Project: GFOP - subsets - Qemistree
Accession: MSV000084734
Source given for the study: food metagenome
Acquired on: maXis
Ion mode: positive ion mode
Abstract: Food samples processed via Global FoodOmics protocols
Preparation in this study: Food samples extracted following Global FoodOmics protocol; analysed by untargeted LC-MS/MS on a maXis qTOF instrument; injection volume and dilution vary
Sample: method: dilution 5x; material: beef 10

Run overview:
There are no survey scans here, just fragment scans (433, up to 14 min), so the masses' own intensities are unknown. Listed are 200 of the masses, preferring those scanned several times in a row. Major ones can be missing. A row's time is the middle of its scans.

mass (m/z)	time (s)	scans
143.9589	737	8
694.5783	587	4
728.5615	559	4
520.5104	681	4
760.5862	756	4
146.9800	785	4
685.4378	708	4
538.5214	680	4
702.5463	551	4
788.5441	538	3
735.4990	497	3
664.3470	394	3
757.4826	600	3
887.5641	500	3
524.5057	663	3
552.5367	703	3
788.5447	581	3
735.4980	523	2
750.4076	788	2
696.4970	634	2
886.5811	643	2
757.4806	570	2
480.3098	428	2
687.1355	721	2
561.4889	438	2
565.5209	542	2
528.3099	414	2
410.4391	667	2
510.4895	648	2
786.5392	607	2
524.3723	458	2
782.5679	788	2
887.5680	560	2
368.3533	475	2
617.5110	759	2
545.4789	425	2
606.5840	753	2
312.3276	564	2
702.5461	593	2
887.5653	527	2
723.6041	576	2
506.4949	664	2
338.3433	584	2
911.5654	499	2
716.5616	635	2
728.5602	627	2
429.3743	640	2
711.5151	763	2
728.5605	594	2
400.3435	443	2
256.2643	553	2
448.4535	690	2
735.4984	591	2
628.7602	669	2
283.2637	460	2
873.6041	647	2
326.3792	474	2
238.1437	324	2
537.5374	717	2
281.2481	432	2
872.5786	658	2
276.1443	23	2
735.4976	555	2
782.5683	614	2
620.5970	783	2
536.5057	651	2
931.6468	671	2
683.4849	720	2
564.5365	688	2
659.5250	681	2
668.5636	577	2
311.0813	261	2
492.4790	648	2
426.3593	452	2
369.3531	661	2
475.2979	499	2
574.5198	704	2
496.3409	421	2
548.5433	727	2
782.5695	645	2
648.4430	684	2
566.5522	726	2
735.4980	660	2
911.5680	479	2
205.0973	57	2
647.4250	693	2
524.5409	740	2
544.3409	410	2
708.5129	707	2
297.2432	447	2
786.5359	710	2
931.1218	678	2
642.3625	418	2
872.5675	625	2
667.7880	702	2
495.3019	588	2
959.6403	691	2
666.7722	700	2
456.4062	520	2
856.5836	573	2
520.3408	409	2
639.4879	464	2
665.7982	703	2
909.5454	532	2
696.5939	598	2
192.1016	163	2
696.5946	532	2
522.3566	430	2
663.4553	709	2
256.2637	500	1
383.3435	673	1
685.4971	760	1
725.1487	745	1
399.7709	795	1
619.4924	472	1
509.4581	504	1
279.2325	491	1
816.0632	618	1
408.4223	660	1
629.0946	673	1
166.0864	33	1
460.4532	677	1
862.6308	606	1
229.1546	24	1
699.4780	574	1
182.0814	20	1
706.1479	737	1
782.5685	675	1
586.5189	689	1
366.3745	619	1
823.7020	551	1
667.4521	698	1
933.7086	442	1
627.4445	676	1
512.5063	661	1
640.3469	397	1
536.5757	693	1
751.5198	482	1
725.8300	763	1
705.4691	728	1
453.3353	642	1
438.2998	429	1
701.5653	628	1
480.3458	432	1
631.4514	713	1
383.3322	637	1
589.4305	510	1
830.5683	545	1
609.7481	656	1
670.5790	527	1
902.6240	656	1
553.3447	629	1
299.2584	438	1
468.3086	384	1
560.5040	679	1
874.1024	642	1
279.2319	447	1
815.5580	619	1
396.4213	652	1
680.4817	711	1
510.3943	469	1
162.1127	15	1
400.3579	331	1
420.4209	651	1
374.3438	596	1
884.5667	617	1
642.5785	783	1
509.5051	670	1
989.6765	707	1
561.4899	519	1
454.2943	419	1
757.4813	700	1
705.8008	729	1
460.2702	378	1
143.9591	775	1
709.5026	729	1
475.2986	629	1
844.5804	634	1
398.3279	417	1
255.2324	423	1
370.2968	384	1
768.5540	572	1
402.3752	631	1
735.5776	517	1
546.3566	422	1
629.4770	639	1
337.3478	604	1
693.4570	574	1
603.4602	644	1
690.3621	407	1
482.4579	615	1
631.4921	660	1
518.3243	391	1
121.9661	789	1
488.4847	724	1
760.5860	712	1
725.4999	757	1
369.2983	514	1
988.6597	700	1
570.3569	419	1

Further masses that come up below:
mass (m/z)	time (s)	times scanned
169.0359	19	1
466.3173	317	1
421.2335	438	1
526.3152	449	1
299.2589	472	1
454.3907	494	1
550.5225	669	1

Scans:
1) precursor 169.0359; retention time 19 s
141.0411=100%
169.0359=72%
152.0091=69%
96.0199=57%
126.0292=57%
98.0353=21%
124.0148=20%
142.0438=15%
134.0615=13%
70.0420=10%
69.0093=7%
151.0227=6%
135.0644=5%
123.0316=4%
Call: Level 2: Uric acid | C5H4N4O3 | [M+H]+ | c12[nH]c(=O)[nH]c(=O)c1[nH]c(=O)[nH]2.
Annotated peaks:
  69.0093 C2HN2O+
  96.0199 C3H2N3O+ (loss of C2H3NO2)
  98.0353 C3H4N3O+ (loss of C2HNO2)
  124.0148 C4H2N3O2+ (loss of CH3NO)
  126.0292 C4H4N3O2+ (loss of HNCO)
  141.0411 C4H5N4O2+ (loss of CO)
  169.0359 precursor

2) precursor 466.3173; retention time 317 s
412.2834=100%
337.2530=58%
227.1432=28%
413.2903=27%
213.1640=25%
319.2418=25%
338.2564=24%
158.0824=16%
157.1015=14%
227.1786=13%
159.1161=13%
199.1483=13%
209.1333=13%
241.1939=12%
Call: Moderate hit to glycocholic acid, CC(CCC(=O)NCC(=O)O)C1CCC2C3C(O)CC4CC(O)CCC4(C)C3CC(O)C12C; C26H43NO6 as [M+H]+. The formula is firmer than the structure.
Annotated peaks:
  157.1015 C12H13+
  158.0824 C7H12NO3+
  199.1483 C15H19+
  209.1333 C16H17+
  213.1640 C16H21+
  227.1432 C16H19O+
  319.2418 C24H31+
  337.2530 C24H33O+
  412.2834 C23H40O6+•
  413.2903 C23H41O6+ (loss of C3H3N)

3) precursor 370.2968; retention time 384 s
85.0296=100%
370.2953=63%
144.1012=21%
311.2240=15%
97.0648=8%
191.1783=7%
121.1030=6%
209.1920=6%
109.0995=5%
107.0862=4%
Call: acylcarnitine; CAR 14:1; C21H39NO4; [M+H]+.
Annotated peaks:
  85.0296 C4H5O2+
  97.0648 C6H9O+
  370.2953 precursor

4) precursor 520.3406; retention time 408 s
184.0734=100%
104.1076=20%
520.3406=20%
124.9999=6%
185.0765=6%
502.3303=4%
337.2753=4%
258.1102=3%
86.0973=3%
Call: lysophosphatidylcholine; LPC 18:2; C26H50NO7P; [M+H]+. The chain is known only by its carbons and double bonds.
Annotated peaks:
  104.1076 C5H14NO+
  124.9999 C2H6O4P+
  184.0734 C5H15NO4P+
  502.3303 C26H49NO6P+ (loss of H2O)
  520.3406 precursor

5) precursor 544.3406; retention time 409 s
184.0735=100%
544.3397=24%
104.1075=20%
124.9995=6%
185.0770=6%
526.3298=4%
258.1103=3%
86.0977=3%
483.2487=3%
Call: Level 3: LPC 20:4 | C28H50NO7P | [M+H]+.
Annotated peaks:
  104.1075 C5H14NO+
  124.9995 C2H6O4P+
  184.0735 C5H15NO4P+
  526.3298 C28H49NO6P+ (loss of H2O)
  544.3397 precursor

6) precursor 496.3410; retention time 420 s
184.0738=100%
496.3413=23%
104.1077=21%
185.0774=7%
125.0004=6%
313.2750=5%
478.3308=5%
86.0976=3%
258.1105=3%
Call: [M+H]+ of LPC 16:0, C24H50NO7P (rule-based lipid annotation).
Annotated peaks:
  104.1077 C5H14NO+
  125.0004 C2H6O4P+
  184.0738 C5H15NO4P+
  313.2750 C19H37O3+
  478.3308 C24H49NO6P+ (loss of H2O)
  496.3413 precursor

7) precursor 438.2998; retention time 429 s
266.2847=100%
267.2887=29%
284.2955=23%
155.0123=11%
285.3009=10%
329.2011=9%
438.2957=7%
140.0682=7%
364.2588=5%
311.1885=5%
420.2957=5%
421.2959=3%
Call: Tentatively the lipid LPE O-16:1 (C21H44NO6P, [M+H]+). This scan alone may not settle the call. Confidence 0.53.
Annotated peaks:
  266.2847 C18H36N+
  284.2955 C18H38NO+
  438.2957 precursor

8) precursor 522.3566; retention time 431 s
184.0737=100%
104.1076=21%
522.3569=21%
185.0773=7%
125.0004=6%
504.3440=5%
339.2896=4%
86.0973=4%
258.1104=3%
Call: Lipid: LPC 18:1 (C26H52NO7P, [M+H]+).
Annotated peaks:
  104.1076 C5H14NO+
  125.0004 C2H6O4P+
  184.0737 C5H15NO4P+
  339.2896 C21H39O3+
  504.3440 C26H51NO6P+ (loss of H2O)
  522.3569 precursor

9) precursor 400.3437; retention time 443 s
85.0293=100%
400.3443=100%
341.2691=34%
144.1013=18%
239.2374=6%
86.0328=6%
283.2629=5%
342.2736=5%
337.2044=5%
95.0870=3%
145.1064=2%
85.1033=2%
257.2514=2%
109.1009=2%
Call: Fragments are those of a acylcarnitine. Mass fits CAR 16:0, C23H45NO4, as [M+H]+.
Annotated peaks:
  85.0293 C4H5O2+
  144.1013 C7H14NO2+
  239.2374 C16H31O+
  283.2629 C18H35O2+
  341.2691 C20H37O4+ (loss of C3H9N)
  400.3443 precursor

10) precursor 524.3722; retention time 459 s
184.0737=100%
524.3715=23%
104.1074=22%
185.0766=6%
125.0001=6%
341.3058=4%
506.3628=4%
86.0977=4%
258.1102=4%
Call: [M+H]+ of LPC 18:0, C26H54NO7P (rule-based lipid annotation).
Annotated peaks:
  104.1074 C5H14NO+
  125.0001 C2H6O4P+
  184.0737 C5H15NO4P+
  341.3058 C21H41O3+
  506.3628 C26H53NO6P+ (loss of H2O)
  524.3715 precursor

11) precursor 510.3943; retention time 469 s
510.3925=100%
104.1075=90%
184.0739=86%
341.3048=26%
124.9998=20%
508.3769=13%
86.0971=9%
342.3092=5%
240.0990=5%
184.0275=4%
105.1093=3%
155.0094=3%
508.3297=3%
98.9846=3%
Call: Probably LPC O-18:0, C26H56NO6P, as [M+H]+. Confidence 0.75.
Annotated peaks:
  86.0971 C5H12N+
  104.1075 C5H14NO+
  124.9998 C2H6O4P+
  184.0739 C5H15NO4P+
  240.0990 C8H19NO5P+
  341.3048 C21H41O3+
  510.3925 precursor

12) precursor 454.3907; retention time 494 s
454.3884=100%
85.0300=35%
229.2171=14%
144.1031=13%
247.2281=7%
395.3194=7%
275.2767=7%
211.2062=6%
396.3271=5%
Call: Fragments are those of a acylcarnitine. Mass fits CAR 20:1, C27H51NO4, as [M+H]+.
Annotated peaks:
  144.1031 C7H14NO2+
  211.2062 C14H27O+
  229.2171 C14H29O2+
  247.2281 C14H31O3+
  454.3884 precursor

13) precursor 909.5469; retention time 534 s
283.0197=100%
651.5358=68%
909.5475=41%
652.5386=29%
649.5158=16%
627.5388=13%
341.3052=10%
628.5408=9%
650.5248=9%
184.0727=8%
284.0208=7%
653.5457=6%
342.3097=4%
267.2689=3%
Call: Tentatively the lipid PI 38:4 (C47H83O13P, [M+Na]+). Confidence 0.51.
Annotated peaks:
  283.0197 C6H13NaO9P+
  341.3052 C21H41O3+
  627.5388 C41H71O4+
  909.5475 precursor

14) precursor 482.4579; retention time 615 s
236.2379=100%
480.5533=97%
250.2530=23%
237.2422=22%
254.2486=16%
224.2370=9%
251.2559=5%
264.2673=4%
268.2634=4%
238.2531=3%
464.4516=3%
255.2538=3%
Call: Tentatively the lipid Cer 30:1;O2 (C30H59NO3, [M+H]+). Confidence 0.64.
Annotated peaks:
  224.2370 C15H30N+
  236.2379 C16H30N+
  250.2530 C17H32N+
  254.2486 C16H32NO+

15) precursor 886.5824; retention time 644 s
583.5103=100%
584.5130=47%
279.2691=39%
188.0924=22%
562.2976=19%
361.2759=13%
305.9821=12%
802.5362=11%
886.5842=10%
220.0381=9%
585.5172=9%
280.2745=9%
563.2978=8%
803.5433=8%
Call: [M+H]+ of C47H84NO12P; a weak lead is CCCCCC=CCC=CCC=CCC=CCCCC(=O)OC(COC=CCCCCCCCCCCCCCC)COP(=O)(O)OCCNCC1(O)OCC(O)C(O)C1O or something close to it. Confidence 0.67.
Annotated peaks:
  188.0924 C8H14NO4+
  220.0381 C7H11NO5P+
  279.2691 C19H35O+
  361.2759 C23H37O3+
  562.2976 C23H49NO12P+
  563.2978 C27H48O10P+
  583.5103 C39H67O3+
  802.5362 C43H79O11P+•
  803.5433 C43H80O11P+ (loss of C4H5NO)
  886.5842 precursor

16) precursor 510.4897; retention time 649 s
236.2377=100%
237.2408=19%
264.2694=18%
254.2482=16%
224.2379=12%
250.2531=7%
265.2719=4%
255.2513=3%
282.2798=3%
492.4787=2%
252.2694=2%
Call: Probably Cer 32:1;O2, C32H63NO3, as [M+H]+. Confidence 0.84.
Annotated peaks:
  224.2379 C15H30N+
  236.2377 C16H30N+
  250.2531 C17H32N+
  254.2482 C16H32NO+
  264.2694 C18H34N+

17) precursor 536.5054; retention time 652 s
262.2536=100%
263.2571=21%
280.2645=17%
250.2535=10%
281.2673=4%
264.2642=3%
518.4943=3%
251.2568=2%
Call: Tentatively the lipid Cer 34:2;O2 (C34H65NO3, [M+H]+). Confidence 0.54.
Annotated peaks:
  250.2535 C17H32N+
  262.2536 C18H32N+
  280.2645 C18H34NO+

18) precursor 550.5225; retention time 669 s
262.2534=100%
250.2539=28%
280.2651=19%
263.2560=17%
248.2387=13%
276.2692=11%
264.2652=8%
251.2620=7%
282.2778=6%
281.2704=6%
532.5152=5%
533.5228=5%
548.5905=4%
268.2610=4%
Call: Tentatively the lipid Cer 35:2;O2 (C35H67NO3, [M+H]+). Confidence 0.61.
Annotated peaks:
  248.2387 C17H30N+
  250.2539 C17H32N+
  262.2534 C18H32N+
  276.2692 C19H34N+
  280.2651 C18H34NO+

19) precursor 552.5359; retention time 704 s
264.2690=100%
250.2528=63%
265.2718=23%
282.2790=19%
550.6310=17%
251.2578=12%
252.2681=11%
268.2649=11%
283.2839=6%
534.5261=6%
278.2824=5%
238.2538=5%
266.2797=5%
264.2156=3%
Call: ceramide; Cer 35:1;O2; C35H69NO3; [M+H]+.
Annotated peaks:
  238.2538 C16H32N+
  250.2528 C17H32N+
  252.2681 C17H34N+
  264.2690 C18H34N+
  268.2649 C17H34NO+
  282.2790 C18H36NO+
  534.5261 C35H68NO2+ (loss of H2O)

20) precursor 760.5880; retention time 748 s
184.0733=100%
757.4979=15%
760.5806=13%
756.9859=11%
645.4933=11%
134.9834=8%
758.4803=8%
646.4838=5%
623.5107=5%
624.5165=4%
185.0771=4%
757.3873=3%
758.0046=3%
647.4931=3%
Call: Level 3: PC 34:1 | C42H82NO8P | [M+H]+. Only the total of carbons and double bonds is known.
Annotated peaks:
  184.0733 C5H15NO4P+
  646.4838 C35H69NO7P+
  760.5806 precursor

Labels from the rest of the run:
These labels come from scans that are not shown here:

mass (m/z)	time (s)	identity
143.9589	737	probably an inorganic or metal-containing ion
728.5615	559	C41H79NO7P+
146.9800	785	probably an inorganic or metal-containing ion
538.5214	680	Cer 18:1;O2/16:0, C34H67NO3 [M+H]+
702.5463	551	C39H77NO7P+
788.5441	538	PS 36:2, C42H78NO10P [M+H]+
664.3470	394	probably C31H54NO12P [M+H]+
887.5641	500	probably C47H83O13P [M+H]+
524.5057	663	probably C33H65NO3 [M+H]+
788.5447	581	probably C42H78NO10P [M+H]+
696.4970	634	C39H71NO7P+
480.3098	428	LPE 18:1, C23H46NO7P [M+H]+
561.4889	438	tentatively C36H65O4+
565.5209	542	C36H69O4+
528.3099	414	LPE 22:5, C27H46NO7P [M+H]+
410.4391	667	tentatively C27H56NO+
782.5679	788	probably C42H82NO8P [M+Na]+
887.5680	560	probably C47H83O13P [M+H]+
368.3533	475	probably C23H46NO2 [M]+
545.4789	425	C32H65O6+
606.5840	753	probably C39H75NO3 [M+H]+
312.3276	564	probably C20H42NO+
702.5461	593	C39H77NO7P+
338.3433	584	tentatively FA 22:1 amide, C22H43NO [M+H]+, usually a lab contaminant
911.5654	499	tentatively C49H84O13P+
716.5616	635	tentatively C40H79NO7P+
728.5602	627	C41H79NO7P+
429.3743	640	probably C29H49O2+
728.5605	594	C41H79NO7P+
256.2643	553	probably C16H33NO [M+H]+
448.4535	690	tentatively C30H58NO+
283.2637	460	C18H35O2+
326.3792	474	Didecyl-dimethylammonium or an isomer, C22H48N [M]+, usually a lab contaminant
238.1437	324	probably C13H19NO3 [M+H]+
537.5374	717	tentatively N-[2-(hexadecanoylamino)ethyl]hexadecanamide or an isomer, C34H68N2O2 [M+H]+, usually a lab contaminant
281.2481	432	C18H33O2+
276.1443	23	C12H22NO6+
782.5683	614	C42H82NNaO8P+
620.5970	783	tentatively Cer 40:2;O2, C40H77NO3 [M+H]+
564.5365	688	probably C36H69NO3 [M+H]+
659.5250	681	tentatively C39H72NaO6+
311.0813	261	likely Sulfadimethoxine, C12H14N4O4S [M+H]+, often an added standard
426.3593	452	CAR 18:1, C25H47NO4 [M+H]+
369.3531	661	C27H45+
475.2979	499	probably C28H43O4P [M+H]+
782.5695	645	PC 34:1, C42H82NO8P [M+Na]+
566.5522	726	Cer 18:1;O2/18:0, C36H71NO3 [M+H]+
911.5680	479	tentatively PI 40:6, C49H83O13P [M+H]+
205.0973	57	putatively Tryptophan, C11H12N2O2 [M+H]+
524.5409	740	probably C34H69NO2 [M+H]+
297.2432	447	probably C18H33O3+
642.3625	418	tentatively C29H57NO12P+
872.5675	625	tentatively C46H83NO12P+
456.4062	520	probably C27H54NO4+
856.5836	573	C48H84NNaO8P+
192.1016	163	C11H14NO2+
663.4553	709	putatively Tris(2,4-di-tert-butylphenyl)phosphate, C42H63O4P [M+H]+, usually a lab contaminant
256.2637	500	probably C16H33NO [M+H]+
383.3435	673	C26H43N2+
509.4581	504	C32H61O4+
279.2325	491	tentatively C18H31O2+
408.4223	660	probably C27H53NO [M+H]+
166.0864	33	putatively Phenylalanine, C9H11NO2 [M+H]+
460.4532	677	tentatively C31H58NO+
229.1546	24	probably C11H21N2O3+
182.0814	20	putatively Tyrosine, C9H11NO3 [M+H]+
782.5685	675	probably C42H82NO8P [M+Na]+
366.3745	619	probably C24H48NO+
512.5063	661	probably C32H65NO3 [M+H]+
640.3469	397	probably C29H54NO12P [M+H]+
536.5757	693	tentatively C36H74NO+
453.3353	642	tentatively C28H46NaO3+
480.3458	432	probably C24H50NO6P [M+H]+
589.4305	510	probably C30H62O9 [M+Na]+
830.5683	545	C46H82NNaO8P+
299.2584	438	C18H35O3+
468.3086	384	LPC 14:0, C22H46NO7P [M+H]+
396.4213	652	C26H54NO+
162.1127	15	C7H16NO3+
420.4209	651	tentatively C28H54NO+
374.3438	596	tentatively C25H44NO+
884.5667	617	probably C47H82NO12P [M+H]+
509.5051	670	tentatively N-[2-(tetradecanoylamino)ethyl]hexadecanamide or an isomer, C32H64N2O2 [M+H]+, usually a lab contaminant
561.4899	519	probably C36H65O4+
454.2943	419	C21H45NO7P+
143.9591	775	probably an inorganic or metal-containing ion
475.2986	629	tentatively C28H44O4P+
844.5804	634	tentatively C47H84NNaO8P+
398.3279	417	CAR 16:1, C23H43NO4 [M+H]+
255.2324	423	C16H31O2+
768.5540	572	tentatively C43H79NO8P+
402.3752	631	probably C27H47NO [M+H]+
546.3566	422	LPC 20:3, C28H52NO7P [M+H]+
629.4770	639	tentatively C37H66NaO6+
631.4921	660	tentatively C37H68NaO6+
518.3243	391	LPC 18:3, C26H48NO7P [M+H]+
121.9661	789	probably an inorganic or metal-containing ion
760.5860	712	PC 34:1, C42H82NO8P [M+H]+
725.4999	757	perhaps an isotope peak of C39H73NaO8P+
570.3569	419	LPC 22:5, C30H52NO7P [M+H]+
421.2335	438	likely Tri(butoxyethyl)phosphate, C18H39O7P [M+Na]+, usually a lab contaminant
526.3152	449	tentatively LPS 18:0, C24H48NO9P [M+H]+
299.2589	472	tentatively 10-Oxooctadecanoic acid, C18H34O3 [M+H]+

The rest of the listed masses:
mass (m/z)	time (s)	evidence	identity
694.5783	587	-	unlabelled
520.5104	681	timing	probably [M+H-H2O]+ of the molecule that gives 538.5214 (Cer 18:1;O2/16:0)
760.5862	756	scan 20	PC 34:1, C42H82NO8P [M+H]+
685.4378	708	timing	probably [M+Na]+ of the molecule that gives 663.4553 (putatively Tris(2,4-di-tert-butylphenyl)phosphate), usually a lab contaminant
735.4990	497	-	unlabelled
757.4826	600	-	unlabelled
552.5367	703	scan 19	Cer 35:1;O2, C35H69NO3 [M+H]+
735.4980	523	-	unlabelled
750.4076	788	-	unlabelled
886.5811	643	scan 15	tentatively CCCCCC=CCC=CCC=CCC=CCCCC(=O)OC(COC=CCCCCCCCCCCCCCC)COP(=O)(O)OCCNCC1(O)OCC(O)C(O)C1O or an isomer, C47H84NO12P [M+H]+
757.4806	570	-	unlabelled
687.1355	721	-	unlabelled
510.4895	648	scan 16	likely Cer 32:1;O2, C32H63NO3 [M+H]+
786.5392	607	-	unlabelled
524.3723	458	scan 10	LPC 18:0, C26H54NO7P [M+H]+
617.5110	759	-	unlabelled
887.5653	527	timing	probably [M+H]+ of the molecule that gives 909.5454 (tentatively PI 38:4)
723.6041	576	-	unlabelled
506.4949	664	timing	probably [M+H-H2O]+ of the molecule that gives 524.5057 (C33H65NO3)
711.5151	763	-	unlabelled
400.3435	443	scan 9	CAR 16:0, C23H45NO4 [M+H]+
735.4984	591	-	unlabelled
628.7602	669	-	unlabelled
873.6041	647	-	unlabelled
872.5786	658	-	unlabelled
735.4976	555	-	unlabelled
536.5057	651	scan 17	tentatively Cer 34:2;O2, C34H65NO3 [M+H]+
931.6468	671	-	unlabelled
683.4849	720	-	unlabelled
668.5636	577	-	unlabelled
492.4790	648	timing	probably [M+H-H2O]+ of the molecule that gives 510.4895 (likely Cer 32:1;O2)
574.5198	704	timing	probably [M+Na]+ of the molecule that gives 552.5367 (Cer 35:1;O2)
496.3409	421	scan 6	LPC 16:0, C24H50NO7P [M+H]+
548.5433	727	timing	probably [M+H-H2O]+ of the molecule that gives 566.5522 (Cer 18:1;O2/18:0)
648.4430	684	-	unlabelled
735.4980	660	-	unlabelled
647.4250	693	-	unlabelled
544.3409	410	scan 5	LPC 20:4, C28H50NO7P [M+H]+
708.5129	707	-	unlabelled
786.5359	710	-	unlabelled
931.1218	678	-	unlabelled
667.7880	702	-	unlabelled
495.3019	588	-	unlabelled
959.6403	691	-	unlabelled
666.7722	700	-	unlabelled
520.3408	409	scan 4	LPC 18:2, C26H50NO7P [M+H]+
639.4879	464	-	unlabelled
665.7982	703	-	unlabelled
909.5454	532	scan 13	tentatively PI 38:4, C47H83O13P [M+Na]+
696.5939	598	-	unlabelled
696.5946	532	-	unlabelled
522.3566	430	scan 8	LPC 18:1, C26H52NO7P [M+H]+
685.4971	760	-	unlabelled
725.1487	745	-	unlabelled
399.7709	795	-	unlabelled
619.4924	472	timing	probably [2M+Na]+ of the molecule that gives 299.2589 (tentatively 10-Oxooctadecanoic acid)
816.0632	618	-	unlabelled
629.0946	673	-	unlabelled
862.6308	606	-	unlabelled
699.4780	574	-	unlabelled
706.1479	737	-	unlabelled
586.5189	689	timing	probably [M+Na]+ of the molecule that gives 564.5365 (C36H69NO3)
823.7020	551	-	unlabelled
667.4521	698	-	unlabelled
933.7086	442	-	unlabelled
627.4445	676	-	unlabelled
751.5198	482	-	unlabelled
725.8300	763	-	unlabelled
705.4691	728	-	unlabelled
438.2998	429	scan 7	tentatively LPE O-16:1, C21H44NO6P [M+H]+
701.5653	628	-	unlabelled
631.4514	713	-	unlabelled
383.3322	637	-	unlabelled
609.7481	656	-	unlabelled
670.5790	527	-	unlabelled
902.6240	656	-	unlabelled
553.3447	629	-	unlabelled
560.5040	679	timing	probably [M+Na]+ of the molecule that gives 538.5214 (Cer 18:1;O2/16:0)
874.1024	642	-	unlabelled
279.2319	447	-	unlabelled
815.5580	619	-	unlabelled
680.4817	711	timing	probably [M+NH4]+ of the molecule that gives 663.4553 (putatively Tris(2,4-di-tert-butylphenyl)phosphate), usually a lab contaminant
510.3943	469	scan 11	likely LPC O-18:0, C26H56NO6P [M+H]+
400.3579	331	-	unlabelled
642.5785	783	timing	probably [M+Na]+ of the molecule that gives 620.5970 (tentatively Cer 40:2;O2)
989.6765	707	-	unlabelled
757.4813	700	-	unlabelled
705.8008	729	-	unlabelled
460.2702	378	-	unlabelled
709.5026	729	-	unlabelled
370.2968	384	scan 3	CAR 14:1, C21H39NO4 [M+H]+
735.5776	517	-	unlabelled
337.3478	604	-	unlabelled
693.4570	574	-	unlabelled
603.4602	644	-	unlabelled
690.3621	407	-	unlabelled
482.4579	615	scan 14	tentatively Cer 30:1;O2, C30H59NO3 [M+H]+
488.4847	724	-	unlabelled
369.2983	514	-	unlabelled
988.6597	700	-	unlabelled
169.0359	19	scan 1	putatively Uric acid, C5H4N4O3 [M+H]+
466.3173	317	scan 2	tentatively glycocholic acid or an isomer, C26H43NO6 [M+H]+
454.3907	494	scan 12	CAR 20:1, C27H51NO4 [M+H]+
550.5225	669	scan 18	tentatively Cer 35:2;O2, C35H67NO3 [M+H]+

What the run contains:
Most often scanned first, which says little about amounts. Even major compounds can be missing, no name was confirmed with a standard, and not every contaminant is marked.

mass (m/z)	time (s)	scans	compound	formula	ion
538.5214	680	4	Cer 18:1;O2/16:0	C34H67NO3	[M+H]+
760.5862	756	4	PC 34:1	C42H82NO8P	[M+H]+
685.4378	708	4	putatively Tris(2,4-di-tert-butylphenyl)phosphate, usually a lab contaminant	C42H63O4P	probably [M+Na]+
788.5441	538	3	PS 36:2	C42H78NO10P	[M+H]+
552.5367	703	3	Cer 35:1;O2	C35H69NO3	[M+H]+
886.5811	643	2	tentatively CCCCCC=CCC=CCC=CCC=CCCCC(=O)OC(COC=CCCCCCCCCCCCCCC)COP(=O)(O)OCCNCC1(O)OCC(O)C(O)C1O or an isomer	C47H84NO12P	[M+H]+
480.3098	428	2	LPE 18:1	C23H46NO7P	[M+H]+
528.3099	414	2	LPE 22:5	C27H46NO7P	[M+H]+
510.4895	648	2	likely Cer 32:1;O2	C32H63NO3	[M+H]+
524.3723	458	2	LPC 18:0	C26H54NO7P	[M+H]+
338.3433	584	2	tentatively FA 22:1 amide, usually a lab contaminant	C22H43NO	[M+H]+
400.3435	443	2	CAR 16:0	C23H45NO4	[M+H]+
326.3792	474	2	Didecyl-dimethylammonium or an isomer, usually a lab contaminant	C22H48N	[M]+
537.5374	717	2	tentatively N-[2-(hexadecanoylamino)ethyl]hexadecanamide or an isomer, usually a lab contaminant	C34H68N2O2	[M+H]+
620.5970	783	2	tentatively Cer 40:2;O2	C40H77NO3	[M+H]+
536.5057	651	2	tentatively Cer 34:2;O2	C34H65NO3	[M+H]+
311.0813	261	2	likely Sulfadimethoxine, often an added standard	C12H14N4O4S	[M+H]+
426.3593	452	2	CAR 18:1	C25H47NO4	[M+H]+
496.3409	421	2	LPC 16:0	C24H50NO7P	[M+H]+
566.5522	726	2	Cer 18:1;O2/18:0	C36H71NO3	[M+H]+
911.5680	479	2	tentatively PI 40:6	C49H83O13P	[M+H]+
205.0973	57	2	putatively Tryptophan	C11H12N2O2	[M+H]+
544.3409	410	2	LPC 20:4	C28H50NO7P	[M+H]+
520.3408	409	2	LPC 18:2	C26H50NO7P	[M+H]+
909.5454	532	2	tentatively PI 38:4	C47H83O13P	[M+Na]+
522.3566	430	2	LPC 18:1	C26H52NO7P	[M+H]+
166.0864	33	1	putatively Phenylalanine	C9H11NO2	[M+H]+
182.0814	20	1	putatively Tyrosine	C9H11NO3	[M+H]+
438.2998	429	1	tentatively LPE O-16:1	C21H44NO6P	[M+H]+
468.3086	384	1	LPC 14:0	C22H46NO7P	[M+H]+
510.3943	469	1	likely LPC O-18:0	C26H56NO6P	[M+H]+
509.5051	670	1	tentatively N-[2-(tetradecanoylamino)ethyl]hexadecanamide or an isomer, usually a lab contaminant	C32H64N2O2	[M+H]+
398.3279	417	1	CAR 16:1	C23H43NO4	[M+H]+
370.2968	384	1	CAR 14:1	C21H39NO4	[M+H]+
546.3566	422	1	LPC 20:3	C28H52NO7P	[M+H]+
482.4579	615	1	tentatively Cer 30:1;O2	C30H59NO3	[M+H]+
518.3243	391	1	LPC 18:3	C26H48NO7P	[M+H]+
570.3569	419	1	LPC 22:5	C30H52NO7P	[M+H]+
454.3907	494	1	CAR 20:1	C27H51NO4	[M+H]+
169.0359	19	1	putatively Uric acid	C5H4N4O3	[M+H]+
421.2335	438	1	likely Tri(butoxyethyl)phosphate, usually a lab contaminant	C18H39O7P	[M+Na]+
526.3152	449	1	tentatively LPS 18:0	C24H48NO9P	[M+H]+
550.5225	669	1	tentatively Cer 35:2;O2	C35H67NO3	[M+H]+
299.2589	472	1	tentatively 10-Oxooctadecanoic acid	C18H34O3	[M+H]+
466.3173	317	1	tentatively glycocholic acid or an isomer	C26H43NO6	[M+H]+